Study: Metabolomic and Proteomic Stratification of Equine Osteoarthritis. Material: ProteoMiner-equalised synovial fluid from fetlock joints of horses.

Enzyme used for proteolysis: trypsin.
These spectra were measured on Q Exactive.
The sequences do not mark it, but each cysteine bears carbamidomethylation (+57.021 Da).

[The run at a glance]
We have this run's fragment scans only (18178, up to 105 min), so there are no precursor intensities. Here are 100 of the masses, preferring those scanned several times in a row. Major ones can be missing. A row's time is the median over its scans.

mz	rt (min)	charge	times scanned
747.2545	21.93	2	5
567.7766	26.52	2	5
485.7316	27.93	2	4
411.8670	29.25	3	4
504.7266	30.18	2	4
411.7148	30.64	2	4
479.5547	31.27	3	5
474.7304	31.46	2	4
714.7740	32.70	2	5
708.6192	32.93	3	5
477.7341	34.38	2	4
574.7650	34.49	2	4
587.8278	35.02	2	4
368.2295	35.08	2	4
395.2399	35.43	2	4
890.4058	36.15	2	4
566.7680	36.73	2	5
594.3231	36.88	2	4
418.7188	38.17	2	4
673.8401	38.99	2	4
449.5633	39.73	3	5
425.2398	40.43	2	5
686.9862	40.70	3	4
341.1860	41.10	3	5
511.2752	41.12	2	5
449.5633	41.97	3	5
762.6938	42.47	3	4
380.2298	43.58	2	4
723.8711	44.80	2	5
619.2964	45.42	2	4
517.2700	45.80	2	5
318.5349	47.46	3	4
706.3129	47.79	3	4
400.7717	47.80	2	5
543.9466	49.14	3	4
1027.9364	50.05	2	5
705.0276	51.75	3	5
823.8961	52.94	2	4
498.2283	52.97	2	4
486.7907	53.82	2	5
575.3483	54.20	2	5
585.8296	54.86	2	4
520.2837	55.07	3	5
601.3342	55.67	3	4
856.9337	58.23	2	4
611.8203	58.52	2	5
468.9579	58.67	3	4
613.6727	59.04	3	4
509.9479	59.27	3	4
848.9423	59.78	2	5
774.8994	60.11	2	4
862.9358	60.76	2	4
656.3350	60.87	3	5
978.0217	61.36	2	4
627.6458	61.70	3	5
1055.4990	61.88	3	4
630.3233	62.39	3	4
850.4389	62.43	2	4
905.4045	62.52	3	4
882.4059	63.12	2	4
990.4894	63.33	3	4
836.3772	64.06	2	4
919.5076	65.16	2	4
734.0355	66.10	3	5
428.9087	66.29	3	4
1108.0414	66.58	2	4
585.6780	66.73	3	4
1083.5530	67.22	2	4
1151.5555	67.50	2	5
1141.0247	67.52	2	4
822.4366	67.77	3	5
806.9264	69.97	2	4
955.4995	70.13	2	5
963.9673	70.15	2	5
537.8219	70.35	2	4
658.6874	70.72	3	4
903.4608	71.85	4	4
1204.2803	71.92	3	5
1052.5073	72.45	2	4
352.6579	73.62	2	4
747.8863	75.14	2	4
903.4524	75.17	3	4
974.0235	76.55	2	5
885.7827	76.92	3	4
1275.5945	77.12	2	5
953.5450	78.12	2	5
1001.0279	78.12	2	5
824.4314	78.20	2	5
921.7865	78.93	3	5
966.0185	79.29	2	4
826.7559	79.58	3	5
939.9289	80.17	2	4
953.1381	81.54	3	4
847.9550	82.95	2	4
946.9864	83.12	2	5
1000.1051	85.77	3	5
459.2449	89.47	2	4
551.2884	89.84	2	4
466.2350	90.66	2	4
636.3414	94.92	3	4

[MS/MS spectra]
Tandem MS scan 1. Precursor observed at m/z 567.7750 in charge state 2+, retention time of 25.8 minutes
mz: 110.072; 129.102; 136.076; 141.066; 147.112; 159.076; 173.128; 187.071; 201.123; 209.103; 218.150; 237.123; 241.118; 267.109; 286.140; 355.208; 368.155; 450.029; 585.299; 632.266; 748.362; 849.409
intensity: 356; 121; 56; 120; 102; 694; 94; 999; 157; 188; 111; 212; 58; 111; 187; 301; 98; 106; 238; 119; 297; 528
Peak labels:
- 147.112: y1
- 218.150: y2
- 355.208: y3
- 585.299: y5
- 748.362: y6
- 849.409: y7
- 187.071: b2
- 286.140: b3
- 129.102: y1-H2O
- 201.123: y2-NH3
- 159.076: a2
- 209.103: internal HA
- 267.109: internal EH
- 368.155: internal TEH
- 110.072: Imm-H
- 136.076: Imm-Y
Top candidate: DAVTYTEHAK
How sure: firm
Other candidates: none in contention

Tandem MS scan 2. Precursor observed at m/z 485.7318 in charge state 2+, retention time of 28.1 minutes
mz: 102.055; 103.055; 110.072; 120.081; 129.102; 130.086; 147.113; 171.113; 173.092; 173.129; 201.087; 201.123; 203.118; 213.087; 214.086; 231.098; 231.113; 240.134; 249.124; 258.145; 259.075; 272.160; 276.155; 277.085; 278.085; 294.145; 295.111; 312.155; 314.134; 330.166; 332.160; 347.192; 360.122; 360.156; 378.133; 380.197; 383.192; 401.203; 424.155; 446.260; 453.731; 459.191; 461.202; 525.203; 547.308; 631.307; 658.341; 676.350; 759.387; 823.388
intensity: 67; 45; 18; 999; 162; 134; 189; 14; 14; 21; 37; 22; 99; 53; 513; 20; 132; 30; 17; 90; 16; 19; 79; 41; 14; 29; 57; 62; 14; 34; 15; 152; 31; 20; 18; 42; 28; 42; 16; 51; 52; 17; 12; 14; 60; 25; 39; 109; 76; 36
Peak labels:
- 147.113: y1
- 276.155: y2
- 347.192: y3
- 446.260: y4
- 547.308: y5
- 676.350: y6
- 823.388: y7
- 295.111: b2
- 424.155: b3
- 525.203: b4
- 129.102: y1-H2O
- 130.086: y1-NH3
- 258.145: y2-H2O
- 330.166: y3-NH3
- 658.341: y6-H2O
- 759.387: y7-CH4SO
- 231.113: b2-CH4SO
- 360.156: b3-CH4SO
- 461.202: b4-CH4SO
- 631.307: b6-CH4SO
- 453.731: prec-CH4SO++
- 171.113: internal VA
- 173.092: internal AE-CO
- 173.129: internal TV-CO
- 201.087: internal AE
- 201.123: internal TV
- 213.087: internal ET-H2O
- 231.098: internal ET
- 259.075: internal M[Oxidation]E-H2O
- 272.160: internal TVA
- 277.085: internal M[Oxidation]E
- 360.122: internal M[Oxidation]ET-H2O
- 378.133: internal M[Oxidation]ET
- 401.203: internal ETVA
- 102.055: Imm-E
- 120.081: Imm-F
Top candidate: FM[Oxidation]ETVAEK
How sure: firm
Other candidates: none in contention

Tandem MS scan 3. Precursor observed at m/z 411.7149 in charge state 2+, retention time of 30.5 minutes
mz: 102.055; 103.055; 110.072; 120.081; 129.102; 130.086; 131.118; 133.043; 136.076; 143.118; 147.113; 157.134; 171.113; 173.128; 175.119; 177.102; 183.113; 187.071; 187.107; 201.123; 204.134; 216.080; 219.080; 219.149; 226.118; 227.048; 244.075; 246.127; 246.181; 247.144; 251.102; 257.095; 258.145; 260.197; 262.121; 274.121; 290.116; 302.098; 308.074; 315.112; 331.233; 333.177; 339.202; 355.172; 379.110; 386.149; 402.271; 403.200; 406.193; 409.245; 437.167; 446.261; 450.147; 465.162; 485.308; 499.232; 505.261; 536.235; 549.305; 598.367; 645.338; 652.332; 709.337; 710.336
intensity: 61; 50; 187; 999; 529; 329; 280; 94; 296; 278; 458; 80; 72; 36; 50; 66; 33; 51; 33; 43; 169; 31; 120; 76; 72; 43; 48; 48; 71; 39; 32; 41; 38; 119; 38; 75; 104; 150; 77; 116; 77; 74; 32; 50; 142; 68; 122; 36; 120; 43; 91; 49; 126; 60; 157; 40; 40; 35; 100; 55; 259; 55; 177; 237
Peak labels:
- 147.113: y1
- 260.197: y2
- 331.233: y3
- 402.271: y4
- 549.305: y5
- 709.337: y6
- 355.172: y6++
- 274.121: b2
- 129.102: y1-H2O
- 130.086: y1-NH3
- 485.308: y5-CH4SO
- 645.338: y6-CH4SO
- 499.232: b5-CH4SO
- 246.127: a2
- 403.200: prec-NH3++
- 290.116: internal M[Oxidation]AA
- 379.110: internal CM[Oxidation]A
- 450.147: internal CM[Oxidation]AA
- 133.043: Imm-C(cam)
Top candidate: LCM[Oxidation]AALK
How sure: firm
Other candidates: none in contention

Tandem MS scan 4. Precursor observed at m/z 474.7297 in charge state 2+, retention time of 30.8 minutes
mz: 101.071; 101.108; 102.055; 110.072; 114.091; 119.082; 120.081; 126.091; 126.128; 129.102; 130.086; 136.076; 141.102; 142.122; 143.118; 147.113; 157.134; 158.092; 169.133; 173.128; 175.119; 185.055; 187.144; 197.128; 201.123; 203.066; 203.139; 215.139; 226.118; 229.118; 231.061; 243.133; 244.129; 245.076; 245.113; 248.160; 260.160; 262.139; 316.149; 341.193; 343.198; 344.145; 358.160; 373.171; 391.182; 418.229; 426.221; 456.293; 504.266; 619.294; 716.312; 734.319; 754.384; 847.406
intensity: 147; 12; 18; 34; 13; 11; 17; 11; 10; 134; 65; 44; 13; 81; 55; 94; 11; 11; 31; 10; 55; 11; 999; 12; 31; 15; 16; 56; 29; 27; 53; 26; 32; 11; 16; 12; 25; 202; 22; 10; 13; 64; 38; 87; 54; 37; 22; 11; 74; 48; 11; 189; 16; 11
Peak labels:
- 147.113: y1
- 262.139: y2
- 391.182: y3
- 504.266: y4
- 619.294: y5
- 734.319: y6
- 847.406: y7
- 215.139: b2
- 129.102: y1-H2O
- 130.086: y1-NH3
- 244.129: y2-H2O
- 245.113: y2-NH3
- 373.171: y3-H2O
- 716.312: y6-H2O
- 197.128: b2-H2O
- 187.144: a2
- 201.123: internal ID-CO
- 203.066: internal DD-CO
- 229.118: internal ID
- 231.061: internal DD
- 243.133: internal LE
- 245.076: internal ED
- 344.145: internal IDD
- 358.160: internal DLE
- 101.108: Imm-K
- 102.055: Imm-E
Top candidate: TIDDLEDK
How sure: firm
Other candidates: none in contention

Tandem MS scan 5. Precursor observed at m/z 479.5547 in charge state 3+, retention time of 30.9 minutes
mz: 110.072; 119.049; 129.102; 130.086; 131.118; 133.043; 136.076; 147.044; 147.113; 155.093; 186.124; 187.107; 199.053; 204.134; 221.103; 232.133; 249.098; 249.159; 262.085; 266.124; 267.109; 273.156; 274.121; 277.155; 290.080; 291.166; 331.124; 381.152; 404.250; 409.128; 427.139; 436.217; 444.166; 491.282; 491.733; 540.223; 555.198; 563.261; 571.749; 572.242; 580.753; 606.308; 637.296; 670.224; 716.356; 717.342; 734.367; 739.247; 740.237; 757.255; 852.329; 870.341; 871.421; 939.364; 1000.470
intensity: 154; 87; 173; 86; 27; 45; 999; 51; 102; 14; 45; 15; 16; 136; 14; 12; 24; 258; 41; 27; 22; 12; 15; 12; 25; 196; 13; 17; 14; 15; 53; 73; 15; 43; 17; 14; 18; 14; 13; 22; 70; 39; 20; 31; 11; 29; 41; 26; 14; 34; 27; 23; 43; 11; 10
Peak labels:
- 147.113: y1
- 204.134: y2
- 291.166: y3
- 404.250: y4
- 491.282: y5
- 606.308: y6
- 734.367: y7
- 871.421: y8
- 436.217: y8++
- 1000.470: y9
- 580.753: y10++
- 637.296: y11++
- 277.155: b2
- 129.102: y1-H2O
- 130.086: y1-NH3
- 186.124: y2-H2O
- 187.107: y2-NH3
- 273.156: y3-H2O
- 716.356: y7-H2O
- 717.342: y7-NH3
- 491.733: y9-H2O++
- 571.749: y10-H2O++
- 572.242: y10-NH3++
- 249.159: a2
- 249.098: internal EH-H2O
- 262.085: internal CE-CO
- 266.124: internal HQ
- 267.109: internal EH
- 274.121: internal IC
- 290.080: internal CE
- 331.124: internal QDS
- 381.152: internal HQD
- 409.128: internal CEH-H2O
- 427.139: internal CEH
- 540.223: internal ICEH
- 555.198: internal CEHQ
- 110.072: Imm-H
- 133.043: Imm-C(cam)
- 136.076: Imm-Y
Top candidate: YICEHQDSISGK
How sure: firm
Other candidates: none in contention

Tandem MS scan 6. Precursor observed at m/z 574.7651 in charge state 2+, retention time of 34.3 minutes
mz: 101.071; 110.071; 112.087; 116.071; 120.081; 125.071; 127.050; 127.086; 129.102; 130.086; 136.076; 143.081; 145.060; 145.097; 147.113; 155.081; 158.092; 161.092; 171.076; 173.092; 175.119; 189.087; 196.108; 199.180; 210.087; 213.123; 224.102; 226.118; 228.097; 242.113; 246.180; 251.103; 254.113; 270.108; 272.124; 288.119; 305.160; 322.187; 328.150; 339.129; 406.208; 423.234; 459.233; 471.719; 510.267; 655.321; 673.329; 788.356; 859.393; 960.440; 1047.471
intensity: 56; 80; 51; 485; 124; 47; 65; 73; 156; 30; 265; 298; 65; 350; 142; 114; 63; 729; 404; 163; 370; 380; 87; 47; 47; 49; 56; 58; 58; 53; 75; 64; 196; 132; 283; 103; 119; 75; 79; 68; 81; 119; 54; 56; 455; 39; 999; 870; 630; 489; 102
Peak labels:
- 175.119: y1
- 322.187: y2
- 423.234: y3
- 510.267: y4
- 673.329: y5
- 788.356: y6
- 859.393: y7
- 960.440: y8
- 1047.471: y9
- 189.087: b2
- 158.092: y1-NH3
- 305.160: y2-NH3
- 406.208: y3-NH3
- 655.321: y5-H2O
- 471.719: y8-H2O++
- 171.076: b2-H2O
- 272.124: b3-H2O
- 161.092: a2
- 145.097: internal TA-CO
- 155.081: internal TA-H2O
- 173.092: internal TA
- 251.103: internal YS
- 270.108: internal TAD-H2O
- 288.119: internal TAD
- 112.087: Imm-R-NH3
- 120.081: Imm-F
- 136.076: Imm-Y
Top candidate: TSTADYSTFR
How sure: firm
Other candidates: none in contention

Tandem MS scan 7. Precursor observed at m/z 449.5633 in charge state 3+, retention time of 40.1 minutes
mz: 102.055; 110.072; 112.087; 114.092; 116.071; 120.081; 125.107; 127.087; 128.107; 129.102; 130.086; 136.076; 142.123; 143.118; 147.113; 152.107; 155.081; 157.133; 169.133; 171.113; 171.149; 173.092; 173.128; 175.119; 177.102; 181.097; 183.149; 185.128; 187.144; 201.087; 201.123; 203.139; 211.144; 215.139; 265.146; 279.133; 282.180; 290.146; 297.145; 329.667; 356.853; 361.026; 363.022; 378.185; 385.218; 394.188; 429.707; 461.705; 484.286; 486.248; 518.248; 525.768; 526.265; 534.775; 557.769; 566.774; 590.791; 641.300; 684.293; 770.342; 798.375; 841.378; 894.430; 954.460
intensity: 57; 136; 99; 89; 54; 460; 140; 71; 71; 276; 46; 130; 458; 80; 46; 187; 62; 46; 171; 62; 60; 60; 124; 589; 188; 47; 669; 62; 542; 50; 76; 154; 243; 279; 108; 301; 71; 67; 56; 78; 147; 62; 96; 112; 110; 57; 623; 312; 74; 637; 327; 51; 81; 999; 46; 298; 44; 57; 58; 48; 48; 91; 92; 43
Peak labels:
- 175.119: y1
- 290.146: y2
- 297.145: y4++
- 461.705: y7++
- 518.248: y8++
- 566.774: y9++
- 378.185: y9+++
- 215.139: b2
- 265.146: y4-CH4SO++
- 429.707: y7-CH4SO++
- 486.248: y8-CH4SO++
- 534.775: y9-CH4SO++
- 557.769: y9-H2O++
- 187.144: a2
- 282.180: internal PLA
- 102.055: Imm-E
- 112.087: Imm-R-NH3
Top candidate: LTPLAEEM[Oxidation]RDR
How sure: firm
Other candidates: none in contention

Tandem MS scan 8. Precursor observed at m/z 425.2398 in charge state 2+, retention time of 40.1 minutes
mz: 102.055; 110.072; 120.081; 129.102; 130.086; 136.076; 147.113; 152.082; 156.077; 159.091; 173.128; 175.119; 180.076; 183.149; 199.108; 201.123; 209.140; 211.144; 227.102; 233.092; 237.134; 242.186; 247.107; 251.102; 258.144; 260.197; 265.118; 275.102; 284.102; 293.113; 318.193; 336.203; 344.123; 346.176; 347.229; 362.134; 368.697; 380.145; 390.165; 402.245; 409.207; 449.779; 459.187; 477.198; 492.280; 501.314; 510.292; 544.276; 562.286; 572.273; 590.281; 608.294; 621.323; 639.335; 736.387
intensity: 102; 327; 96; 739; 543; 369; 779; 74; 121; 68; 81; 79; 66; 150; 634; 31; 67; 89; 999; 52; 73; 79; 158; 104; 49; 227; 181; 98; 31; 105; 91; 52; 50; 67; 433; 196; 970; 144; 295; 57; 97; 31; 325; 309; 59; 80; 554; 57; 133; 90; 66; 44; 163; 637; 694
Peak labels:
- 147.113: y1
- 260.197: y2
- 265.118: b2
- 380.145: b3
- 477.198: b4
- 590.281: b5
- 129.102: y1-H2O
- 130.086: y1-NH3
- 242.186: y2-H2O
- 247.107: b2-H2O
- 362.134: b3-H2O
- 459.187: b4-H2O
- 572.273: b5-H2O
- 562.286: a5
- 136.076: Imm-Y
Top candidate: TYDPLIK
How sure: good
Other candidates: none in contention

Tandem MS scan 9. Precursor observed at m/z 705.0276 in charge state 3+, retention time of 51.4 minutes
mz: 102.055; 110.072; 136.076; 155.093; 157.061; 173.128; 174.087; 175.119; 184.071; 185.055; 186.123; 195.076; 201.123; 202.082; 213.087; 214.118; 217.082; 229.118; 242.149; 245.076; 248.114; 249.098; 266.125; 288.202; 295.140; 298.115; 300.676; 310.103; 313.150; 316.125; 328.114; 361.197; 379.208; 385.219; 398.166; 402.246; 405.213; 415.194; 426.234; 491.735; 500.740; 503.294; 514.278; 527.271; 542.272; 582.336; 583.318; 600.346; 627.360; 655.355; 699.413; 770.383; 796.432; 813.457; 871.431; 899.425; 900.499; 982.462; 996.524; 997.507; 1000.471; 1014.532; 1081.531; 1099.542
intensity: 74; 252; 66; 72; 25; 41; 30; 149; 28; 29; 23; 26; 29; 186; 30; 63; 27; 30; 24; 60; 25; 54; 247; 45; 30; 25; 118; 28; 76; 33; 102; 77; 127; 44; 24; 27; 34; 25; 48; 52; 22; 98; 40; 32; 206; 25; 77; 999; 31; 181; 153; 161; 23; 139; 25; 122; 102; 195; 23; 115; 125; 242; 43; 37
Peak labels:
- 175.119: y1
- 288.202: y2
- 402.246: y3
- 503.294: y4
- 600.346: y5
- 300.676: y5++
- 699.413: y6
- 813.457: y7
- 1014.532: y9
- 266.125: b2
- 379.208: b3
- 542.272: b4
- 655.355: b5
- 770.383: b6
- 899.425: b7
- 1000.471: b8
- 500.740: b8++
- 1099.542: b9
- 385.219: y3-NH3
- 582.336: y5-H2O
- 583.318: y5-NH3
- 796.432: y7-NH3
- 996.524: y9-H2O
- 997.507: y9-NH3
- 248.114: b2-H2O
- 249.098: b2-NH3
- 361.197: b3-H2O
- 982.462: b8-H2O
- 491.735: b8-H2O++
- 1081.531: b9-H2O
- 514.278: a4
- 627.360: a5
- 871.431: a7
- 173.128: internal TV-CO
- 174.087: internal NS-CO
- 184.071: internal NS-H2O
- 186.123: internal VN-CO
- 201.123: internal TV
- 202.082: internal NS
- 214.118: internal VN
- 217.082: internal DE-CO
- 229.118: internal ID
- 242.149: internal QL
- 245.076: internal DE
- 295.140: internal PTN-H2O
- 298.115: internal NSN-H2O
- 313.150: internal PTN
- 316.125: internal NSN
- 405.213: internal QLY
- 415.194: internal VNSN
- 426.234: internal PTNI
- 102.055: Imm-E
- 110.072: Imm-H
- 136.076: Imm-Y
Top candidate: HQLYIDETVNSNVPTNIR
How sure: firm
Other candidates: none in contention

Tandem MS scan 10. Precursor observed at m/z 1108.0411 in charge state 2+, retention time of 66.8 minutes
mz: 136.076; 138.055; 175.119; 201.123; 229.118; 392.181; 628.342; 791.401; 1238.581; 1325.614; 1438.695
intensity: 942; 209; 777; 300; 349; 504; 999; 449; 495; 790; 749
Peak labels:
- 175.119: y1
- 628.342: y6
- 791.401: y7
- 1238.581: y12
- 1325.614: y13
- 1438.695: y14
- 229.118: b2
- 392.181: b3
- 201.123: a2
- 136.076: Imm-Y
Top candidate: DLYANTVLSGGTTMYPGIADR
How sure: good
Other candidates: none in contention

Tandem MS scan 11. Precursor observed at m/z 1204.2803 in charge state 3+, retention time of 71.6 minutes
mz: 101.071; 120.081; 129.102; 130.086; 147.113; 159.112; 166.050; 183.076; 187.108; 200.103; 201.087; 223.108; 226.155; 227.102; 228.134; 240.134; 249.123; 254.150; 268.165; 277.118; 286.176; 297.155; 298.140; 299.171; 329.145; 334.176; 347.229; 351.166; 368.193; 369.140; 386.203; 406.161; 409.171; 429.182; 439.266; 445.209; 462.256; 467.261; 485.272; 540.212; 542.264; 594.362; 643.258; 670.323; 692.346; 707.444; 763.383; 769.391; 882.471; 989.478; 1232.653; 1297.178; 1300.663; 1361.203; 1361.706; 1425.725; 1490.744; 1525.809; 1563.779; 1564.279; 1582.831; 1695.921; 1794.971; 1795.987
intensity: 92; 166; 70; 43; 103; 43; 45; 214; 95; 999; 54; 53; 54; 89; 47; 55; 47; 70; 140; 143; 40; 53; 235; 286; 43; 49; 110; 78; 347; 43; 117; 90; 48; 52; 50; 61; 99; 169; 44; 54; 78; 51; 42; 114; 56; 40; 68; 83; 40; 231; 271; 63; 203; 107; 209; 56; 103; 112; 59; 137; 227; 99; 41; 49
Peak labels:
- 147.113: y1
- 347.229: y3
- 462.256: y4
- 692.346: y6
- 763.383: y7
- 989.478: y9
- 1300.663: y12
- 1525.809: y14
- 1582.831: y15
- 1695.921: y16
- 1794.971: y17
- 1232.653: y23++
- 1297.178: y24++
- 1361.203: y26++
- 1425.725: y27++
- 1563.779: y29++
- 200.103: b2
- 299.171: b3
- 386.203: b4
- 485.272: b5
- 129.102: y1-H2O
- 130.086: y1-NH3
- 183.076: b2-NH3
- 368.193: b4-H2O
- 467.261: b5-H2O
- 159.112: internal VS-CO
- 187.108: internal VS
- 201.087: internal AE
- 226.155: internal PK
- 227.102: internal EP
- 228.134: internal QV
- 249.123: internal FE-CO
- 268.165: internal LGP
- 277.118: internal FE
- 286.176: internal VSV
- 298.140: internal AEP
- 334.176: internal SVF
- 406.161: internal FEE
- 429.182: internal PEAM
- 445.209: internal EAML
- 542.264: internal PEAML
- 643.258: internal PEATED
- 670.323: internal PEAMLQ
- 101.071: Imm-Q
- 120.081: Imm-F
- 1361.706: y26++ iso1
- 1564.279: y29++ iso1
- 1795.987: y17 iso1
Top candidate: AQVSVFEEGAEPEAMLQVLGPKPTLPEATEDTVK
How sure: firm
Other candidates: none in contention

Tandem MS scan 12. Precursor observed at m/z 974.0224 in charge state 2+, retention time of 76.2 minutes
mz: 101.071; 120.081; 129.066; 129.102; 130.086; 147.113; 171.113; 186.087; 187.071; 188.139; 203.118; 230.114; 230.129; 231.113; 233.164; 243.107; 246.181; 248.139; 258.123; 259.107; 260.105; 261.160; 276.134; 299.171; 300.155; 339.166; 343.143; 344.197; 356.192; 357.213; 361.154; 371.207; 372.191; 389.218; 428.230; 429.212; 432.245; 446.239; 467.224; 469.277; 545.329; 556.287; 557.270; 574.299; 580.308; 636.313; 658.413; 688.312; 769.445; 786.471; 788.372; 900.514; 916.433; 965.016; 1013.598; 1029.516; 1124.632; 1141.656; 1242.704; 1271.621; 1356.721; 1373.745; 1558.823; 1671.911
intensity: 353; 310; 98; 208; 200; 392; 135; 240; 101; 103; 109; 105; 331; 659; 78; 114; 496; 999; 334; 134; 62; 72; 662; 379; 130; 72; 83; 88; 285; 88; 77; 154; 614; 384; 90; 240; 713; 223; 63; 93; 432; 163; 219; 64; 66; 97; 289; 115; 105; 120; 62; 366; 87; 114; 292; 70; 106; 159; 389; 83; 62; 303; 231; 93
Peak labels:
- 147.113: y1
- 246.181: y2
- 432.245: y4
- 545.329: y5
- 658.413: y6
- 786.471: y7
- 900.514: y8
- 1013.598: y9
- 1141.656: y10
- 1242.704: y11
- 1373.745: y12
- 1558.823: y14
- 1671.911: y15
- 276.134: b2
- 389.218: b3
- 446.239: b4
- 574.299: b5
- 129.102: y1-H2O
- 130.086: y1-NH3
- 357.213: y3-H2O
- 769.445: y7-NH3
- 1124.632: y10-NH3
- 1356.721: y12-NH3
- 258.123: b2-H2O
- 259.107: b2-NH3
- 371.207: b3-H2O
- 372.191: b3-NH3
- 428.230: b4-H2O
- 429.212: b4-NH3
- 556.287: b5-H2O
- 557.270: b5-NH3
- 688.312: b6-NH3
- 788.372: b7-H2O
- 916.433: b8-H2O
- 1029.516: b9-H2O
- 1271.621: b11-H2O
- 101.071: a1
- 248.139: a2
- 965.016: prec-H2O++
- 171.113: internal LG
- 186.087: internal GQ
- 187.071: internal GE
- 230.114: internal TQ
- 233.164: internal FL-CO
- 243.107: internal NQ
- 260.105: internal QM
- 261.160: internal FL
- 299.171: internal LGQ
- 300.155: internal LGE
- 343.143: internal QMT-H2O
- 356.192: internal QLN
- 361.154: internal QMT
- 469.277: internal LNQL
- 120.081: Imm-F
Top candidate: QFLGQMTQLNQLLGEVK
How sure: firm
Other candidates: none in contention

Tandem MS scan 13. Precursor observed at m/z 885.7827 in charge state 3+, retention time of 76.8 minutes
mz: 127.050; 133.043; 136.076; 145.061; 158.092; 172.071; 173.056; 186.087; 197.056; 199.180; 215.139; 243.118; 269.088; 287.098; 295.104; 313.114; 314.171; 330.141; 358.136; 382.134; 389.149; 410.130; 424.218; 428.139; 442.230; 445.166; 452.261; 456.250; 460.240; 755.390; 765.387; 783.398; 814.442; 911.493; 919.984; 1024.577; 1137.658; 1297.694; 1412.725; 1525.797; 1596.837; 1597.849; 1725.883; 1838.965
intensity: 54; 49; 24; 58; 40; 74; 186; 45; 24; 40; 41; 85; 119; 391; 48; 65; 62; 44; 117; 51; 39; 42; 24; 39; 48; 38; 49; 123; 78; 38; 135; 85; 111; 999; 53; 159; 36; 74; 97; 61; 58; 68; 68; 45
Peak labels:
- 460.240: y4
- 814.442: y7
- 911.493: y8
- 456.250: y8++
- 1024.577: y9
- 1137.658: y10
- 1297.694: y11
- 1412.725: y12
- 1525.797: y13
- 1596.837: y14
- 1725.883: y15
- 1838.965: y16
- 919.984: y16++
- 173.056: b2
- 287.098: b3
- 358.136: b4
- 445.166: b5
- 442.230: y4-H2O
- 269.088: b3-H2O
- 428.139: b5-NH3
- 145.061: a2
- 330.141: a4
- 158.092: internal NA-CO
- 172.071: internal GN
- 186.087: internal NA
- 215.139: internal TL
- 314.171: internal LEA
- 389.149: internal LDC
- 452.261: internal PPTR
- 133.043: Imm-C(cam)
- 1597.849: y14 iso1
Top candidate: DGNASGTTLLEALDCILPPTRPTDK
How sure: firm
Other candidates: none in contention

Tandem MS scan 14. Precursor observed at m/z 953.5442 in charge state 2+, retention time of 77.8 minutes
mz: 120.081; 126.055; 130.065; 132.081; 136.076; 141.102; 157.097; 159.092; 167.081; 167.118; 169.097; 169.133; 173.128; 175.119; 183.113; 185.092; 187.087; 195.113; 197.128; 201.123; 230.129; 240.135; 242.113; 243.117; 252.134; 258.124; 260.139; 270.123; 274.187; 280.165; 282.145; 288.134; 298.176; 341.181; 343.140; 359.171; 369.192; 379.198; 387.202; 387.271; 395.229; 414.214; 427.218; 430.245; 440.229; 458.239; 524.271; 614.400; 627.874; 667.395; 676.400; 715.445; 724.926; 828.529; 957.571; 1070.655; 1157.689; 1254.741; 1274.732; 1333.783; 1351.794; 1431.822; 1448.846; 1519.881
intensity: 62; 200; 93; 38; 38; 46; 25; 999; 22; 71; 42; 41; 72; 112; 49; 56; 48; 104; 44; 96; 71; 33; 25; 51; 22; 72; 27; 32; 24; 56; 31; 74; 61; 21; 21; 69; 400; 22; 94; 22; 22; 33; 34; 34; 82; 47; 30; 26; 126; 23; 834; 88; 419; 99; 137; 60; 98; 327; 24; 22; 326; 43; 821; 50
Peak labels:
- 175.119: y1
- 274.187: y2
- 387.271: y3
- 614.400: y5
- 715.445: y6
- 828.529: y7
- 957.571: y8
- 1070.655: y9
- 1157.689: y10
- 1254.741: y11
- 627.874: y11++
- 1351.794: y12
- 676.400: y12++
- 1448.846: y13
- 724.926: y13++
- 1519.881: y14
- 201.123: b2
- 387.202: b3
- 458.239: b4
- 1333.783: y12-H2O
- 667.395: y12-H2O++
- 1431.822: y13-NH3
- 183.113: b2-H2O
- 369.192: b3-H2O
- 440.229: b4-H2O
- 173.128: a2
- 430.245: a4
- 141.102: internal AP-CO
- 157.097: internal PS-CO
- 167.081: internal PS-H2O
- 167.118: internal PP-CO
- 169.097: internal AP
- 185.092: internal PS
- 195.113: internal PP
- 230.129: internal WA-CO
- 258.124: internal WA
- 260.139: internal TW-CO
- 270.123: internal TW-H2O
- 280.165: internal PSI-H2O
- 282.145: internal PPS
- 288.134: internal TW
- 298.176: internal PSI
- 359.171: internal TWA
- 379.198: internal PPPS
- 395.229: internal PPSI
- 427.218: internal PSIE
- 524.271: internal PPSIE
- 159.092: Imm-W
Top candidate: VTWAPPPSIELTNLLVR
How sure: firm
Other candidates: none in contention

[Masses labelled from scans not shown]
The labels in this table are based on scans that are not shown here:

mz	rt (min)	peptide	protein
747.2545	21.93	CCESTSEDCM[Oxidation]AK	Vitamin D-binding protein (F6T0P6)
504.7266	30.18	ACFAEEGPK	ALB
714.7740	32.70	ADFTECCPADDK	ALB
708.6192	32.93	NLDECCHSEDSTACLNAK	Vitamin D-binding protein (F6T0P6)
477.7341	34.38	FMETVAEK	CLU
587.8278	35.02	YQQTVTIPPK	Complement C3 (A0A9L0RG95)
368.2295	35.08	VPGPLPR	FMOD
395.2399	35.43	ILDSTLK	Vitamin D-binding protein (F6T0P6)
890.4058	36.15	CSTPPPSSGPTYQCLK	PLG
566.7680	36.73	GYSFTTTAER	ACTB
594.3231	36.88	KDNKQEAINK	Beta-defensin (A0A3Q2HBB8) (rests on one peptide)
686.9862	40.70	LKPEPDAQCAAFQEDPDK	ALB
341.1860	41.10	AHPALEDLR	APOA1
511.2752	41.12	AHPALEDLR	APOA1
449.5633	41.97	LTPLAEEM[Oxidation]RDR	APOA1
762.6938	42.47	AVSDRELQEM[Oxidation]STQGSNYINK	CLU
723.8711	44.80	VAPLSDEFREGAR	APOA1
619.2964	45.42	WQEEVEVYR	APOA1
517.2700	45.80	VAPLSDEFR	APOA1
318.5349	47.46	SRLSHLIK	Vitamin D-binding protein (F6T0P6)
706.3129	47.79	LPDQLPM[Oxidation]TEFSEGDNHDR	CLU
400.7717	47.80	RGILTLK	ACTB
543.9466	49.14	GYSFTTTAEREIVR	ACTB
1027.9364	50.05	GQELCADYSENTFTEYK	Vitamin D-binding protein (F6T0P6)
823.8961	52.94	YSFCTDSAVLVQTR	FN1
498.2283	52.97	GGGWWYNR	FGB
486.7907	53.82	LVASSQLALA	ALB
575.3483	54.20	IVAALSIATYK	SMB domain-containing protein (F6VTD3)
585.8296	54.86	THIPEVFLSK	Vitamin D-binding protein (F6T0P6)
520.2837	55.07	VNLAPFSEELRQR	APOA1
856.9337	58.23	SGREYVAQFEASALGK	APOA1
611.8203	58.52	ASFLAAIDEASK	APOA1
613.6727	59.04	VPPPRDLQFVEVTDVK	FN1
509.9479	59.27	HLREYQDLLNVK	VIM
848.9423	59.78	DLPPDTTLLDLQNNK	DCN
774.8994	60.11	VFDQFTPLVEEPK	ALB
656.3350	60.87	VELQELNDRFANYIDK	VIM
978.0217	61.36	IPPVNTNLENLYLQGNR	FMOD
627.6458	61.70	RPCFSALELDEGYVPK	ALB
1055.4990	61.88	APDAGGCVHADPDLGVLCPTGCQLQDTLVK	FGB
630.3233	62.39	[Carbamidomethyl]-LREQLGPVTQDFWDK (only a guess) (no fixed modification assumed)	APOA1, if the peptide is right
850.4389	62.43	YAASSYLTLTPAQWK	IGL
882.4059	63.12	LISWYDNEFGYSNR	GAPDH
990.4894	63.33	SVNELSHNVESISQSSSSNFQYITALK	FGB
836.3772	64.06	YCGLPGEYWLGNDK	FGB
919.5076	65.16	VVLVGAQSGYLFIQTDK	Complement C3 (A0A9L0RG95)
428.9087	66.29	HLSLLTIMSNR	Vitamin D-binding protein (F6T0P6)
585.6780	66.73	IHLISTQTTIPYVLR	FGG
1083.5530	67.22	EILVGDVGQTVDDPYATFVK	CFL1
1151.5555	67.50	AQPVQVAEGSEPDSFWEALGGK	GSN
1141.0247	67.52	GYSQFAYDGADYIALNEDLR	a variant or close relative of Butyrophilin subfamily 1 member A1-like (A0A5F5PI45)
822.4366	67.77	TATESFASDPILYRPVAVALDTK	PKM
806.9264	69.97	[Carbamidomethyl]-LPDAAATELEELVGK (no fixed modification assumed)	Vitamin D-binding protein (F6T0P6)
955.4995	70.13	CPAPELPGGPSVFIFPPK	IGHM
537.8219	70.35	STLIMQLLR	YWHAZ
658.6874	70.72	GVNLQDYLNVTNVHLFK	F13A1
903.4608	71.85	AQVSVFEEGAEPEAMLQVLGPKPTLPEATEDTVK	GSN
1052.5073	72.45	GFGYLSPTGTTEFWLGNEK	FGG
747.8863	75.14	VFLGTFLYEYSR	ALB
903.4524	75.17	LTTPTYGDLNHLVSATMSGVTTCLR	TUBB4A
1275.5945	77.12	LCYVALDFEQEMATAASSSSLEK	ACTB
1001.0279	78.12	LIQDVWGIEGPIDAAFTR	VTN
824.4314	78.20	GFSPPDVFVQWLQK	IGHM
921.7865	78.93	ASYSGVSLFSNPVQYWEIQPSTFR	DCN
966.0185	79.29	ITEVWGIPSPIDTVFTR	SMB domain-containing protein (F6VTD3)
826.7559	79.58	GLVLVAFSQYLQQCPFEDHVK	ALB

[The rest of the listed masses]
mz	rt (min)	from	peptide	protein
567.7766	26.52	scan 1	DAVTYTEHAK	Histone H4 (A0A9L0RSJ9)
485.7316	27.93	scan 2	FM[Oxidation]ETVAEK	CLU
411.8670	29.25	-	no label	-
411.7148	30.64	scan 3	LCM[Oxidation]AALK	Vitamin D-binding protein (F6T0P6)
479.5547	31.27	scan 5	YICEHQDSISGK	ALB
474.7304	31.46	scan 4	TIDDLEDK	a variant or close relative of TPM4
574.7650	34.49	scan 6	TSTADYSTFR	FGG
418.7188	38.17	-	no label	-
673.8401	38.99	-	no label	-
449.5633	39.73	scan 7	LTPLAEEM[Oxidation]RDR	APOA1
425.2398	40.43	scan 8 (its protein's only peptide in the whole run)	TYDPLIK	SEMA3D (rests on one peptide)
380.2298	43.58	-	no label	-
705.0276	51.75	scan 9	HQLYIDETVNSNVPTNIR	FGB
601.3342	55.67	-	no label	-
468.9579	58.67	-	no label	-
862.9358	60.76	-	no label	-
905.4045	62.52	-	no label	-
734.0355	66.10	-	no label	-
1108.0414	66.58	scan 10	DLYANTVLSGGTTMYPGIADR	ACTB
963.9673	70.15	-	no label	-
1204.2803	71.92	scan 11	AQVSVFEEGAEPEAMLQVLGPKPTLPEATEDTVK	GSN
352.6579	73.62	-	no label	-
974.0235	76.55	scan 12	QFLGQMTQLNQLLGEVK	THBS4
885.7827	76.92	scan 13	DGNASGTTLLEALDCILPPTRPTDK	EEF1A1
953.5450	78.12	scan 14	VTWAPPPSIELTNLLVR	FN1
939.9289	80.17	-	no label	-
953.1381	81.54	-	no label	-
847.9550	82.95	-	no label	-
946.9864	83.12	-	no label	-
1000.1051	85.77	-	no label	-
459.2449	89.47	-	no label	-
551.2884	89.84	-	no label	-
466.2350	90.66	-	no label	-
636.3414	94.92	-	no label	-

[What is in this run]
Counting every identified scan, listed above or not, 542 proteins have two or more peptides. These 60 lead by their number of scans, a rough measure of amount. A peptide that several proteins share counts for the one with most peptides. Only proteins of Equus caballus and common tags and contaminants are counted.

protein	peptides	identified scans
Apolipoprotein A-I (APOA1, A0A9L0RR06)	53	530
Albumin (ALB, P35747)	68	397
Clusterin (CLU, Q29482)	30	239
Actin, cytoplasmic 1 (ACTB, P60708)	36	233
Vitamin D-binding protein (GC, F6T0P6)	49	229
Complement C3 (C3, A0A9L0RG95)	102	197
Fibronectin (FN1, Q28377)	78	175
Thrombospondin-4 (THBS4, F7E0P3)	63	166
C4a anaphylatoxin (LOC100059239, A0A9L0R7H5)	72	134
Fibrinogen beta chain (FGB, F6PH38)	43	129
Talin 1 (TLN1, A0A9L0T6A2)	82	116
Vimentin (VIM, A0A3Q2HXD5)	46	108
Plasminogen (PLG, A0A9L0SQ87)	50	104
Fibrinogen gamma chain (FGG, F6W2Y1)	35	104
Cartilage oligomeric matrix protein (COMP, F6U3D3)	36	102
Complement factor H (CFH, F7E3H8)	53	99
Fibrinogen alpha chain (FGA, A0A3Q2HTG2)	33	90
Gelsolin (GSN, Q28372)	33	89
Decorin (DCN, O46542)	19	74
Apolipoprotein A-IV (APOA4, A0A5F5PEE6)	33	61
Prothrombin (F2, F7BFJ1)	33	60
IQ motif containing GTPase activating protein 2 (IQGAP2, F6V6L8)	49	57
Aggrecan core protein (ACAN, F7C3C6)	34	56
phosphopyruvate hydratase (ENO1, A0A3Q2IEM4)	25	56
SMB domain-containing protein (F6VTD3)	18	56
Filamin A (FLNA, F7BH02)	50	54
Apolipoprotein A-II (APOA2, P83704)	8	52
Ras GTPase-activating-like protein IQGAP1 (IQGAP1, A0A3Q2HXB2)	44	49
Pyruvate kinase (PKM, A0A3Q2I196)	22	49
Immunoglobulin heavy constant mu (IGHM, H9GZQ9)	16	47
Apolipoprotein A-I (APOA1, A0A3Q2KK07)	5	44
Alpha-2-macroglobulin (A2M, F6QAD8)	36	43
Coagulation factor XIII A chain (F13A1, F6UZI2)	23	43
Ig mu chain C region (IGHM, A0A3Q2H908)	17	43
Glyceraldehyde-3-phosphate dehydrogenase (GAPDH, A0A9L0SCR2)	17	41
Complement C5 (C5, A0A9L0RMF3)	32	40
F-actin cross-linking protein (ACTN4, A0A3Q2I5S8)	34	39
Complement component 4 binding protein alpha (C4BPA, A0A3Q2HVB6)	25	39
Immmunoglobulin lambda light chain variable region (IGL, A0A0A1E6F3)	19	38
Fibulin-1 (FBLN1, A0A3Q2GXX5)	25	37
Alpha-2-macroglobulin (A2M, F6RI47)	28	35
Ubiquitin-like modifier-activating enzyme 1 (UBA1, A0A9L0SGW6)	26	35
Dihydropyrimidinase-related protein 2 (DPYSL2, A0A9L0SPS8)	21	34
10-formyltetrahydrofolate dehydrogenase (ALDH1L1, H9H007)	29	33
Tyrosine 3-monooxygenase/tryptophan 5-monooxygenase activation protein zeta (YWHAZ, A0A9L0SRR1)	14	32
Ceruloplasmin (CP, F6PQ46)	25	31
Tubulin beta chain (TUBB4A, A0A3Q2H3R5)	18	30
Keratin, type II cytoskeletal 1 (KRT1, P04264, Homo sapiens), a common contaminant	22	29
Apolipoprotein B (APOB, A0A3Q2HRX3)	28	28
Moesin (MSN, A0A3Q2HM18)	21	28
Cytosolic non-specific dipeptidase (CNDP2, F7B5P1)	18	27
Fibromodulin (FMOD, A2Q126)	13	27
Guanylate binding protein family member 6 (GBP6, A0A3Q2LTG3)	22	25
Elongation factor 2 (EEF2, F6UUS3)	20	25
Aldehyde dehydrogenase 1A1 (ALDH1A1, P15437)	19	25
Phospholipid transfer protein (PLTP, F7CR03)	12	25
WD repeat-containing protein 1 (WDR1, F6Z8W0)	17	24
Extracellular matrix protein 1 (ECM1, F6QYS3)	16	24
Cofilin 1 (CFL1, F7DXG8)	11	24
Myosin-9 (MYH9, F6X485)	21	23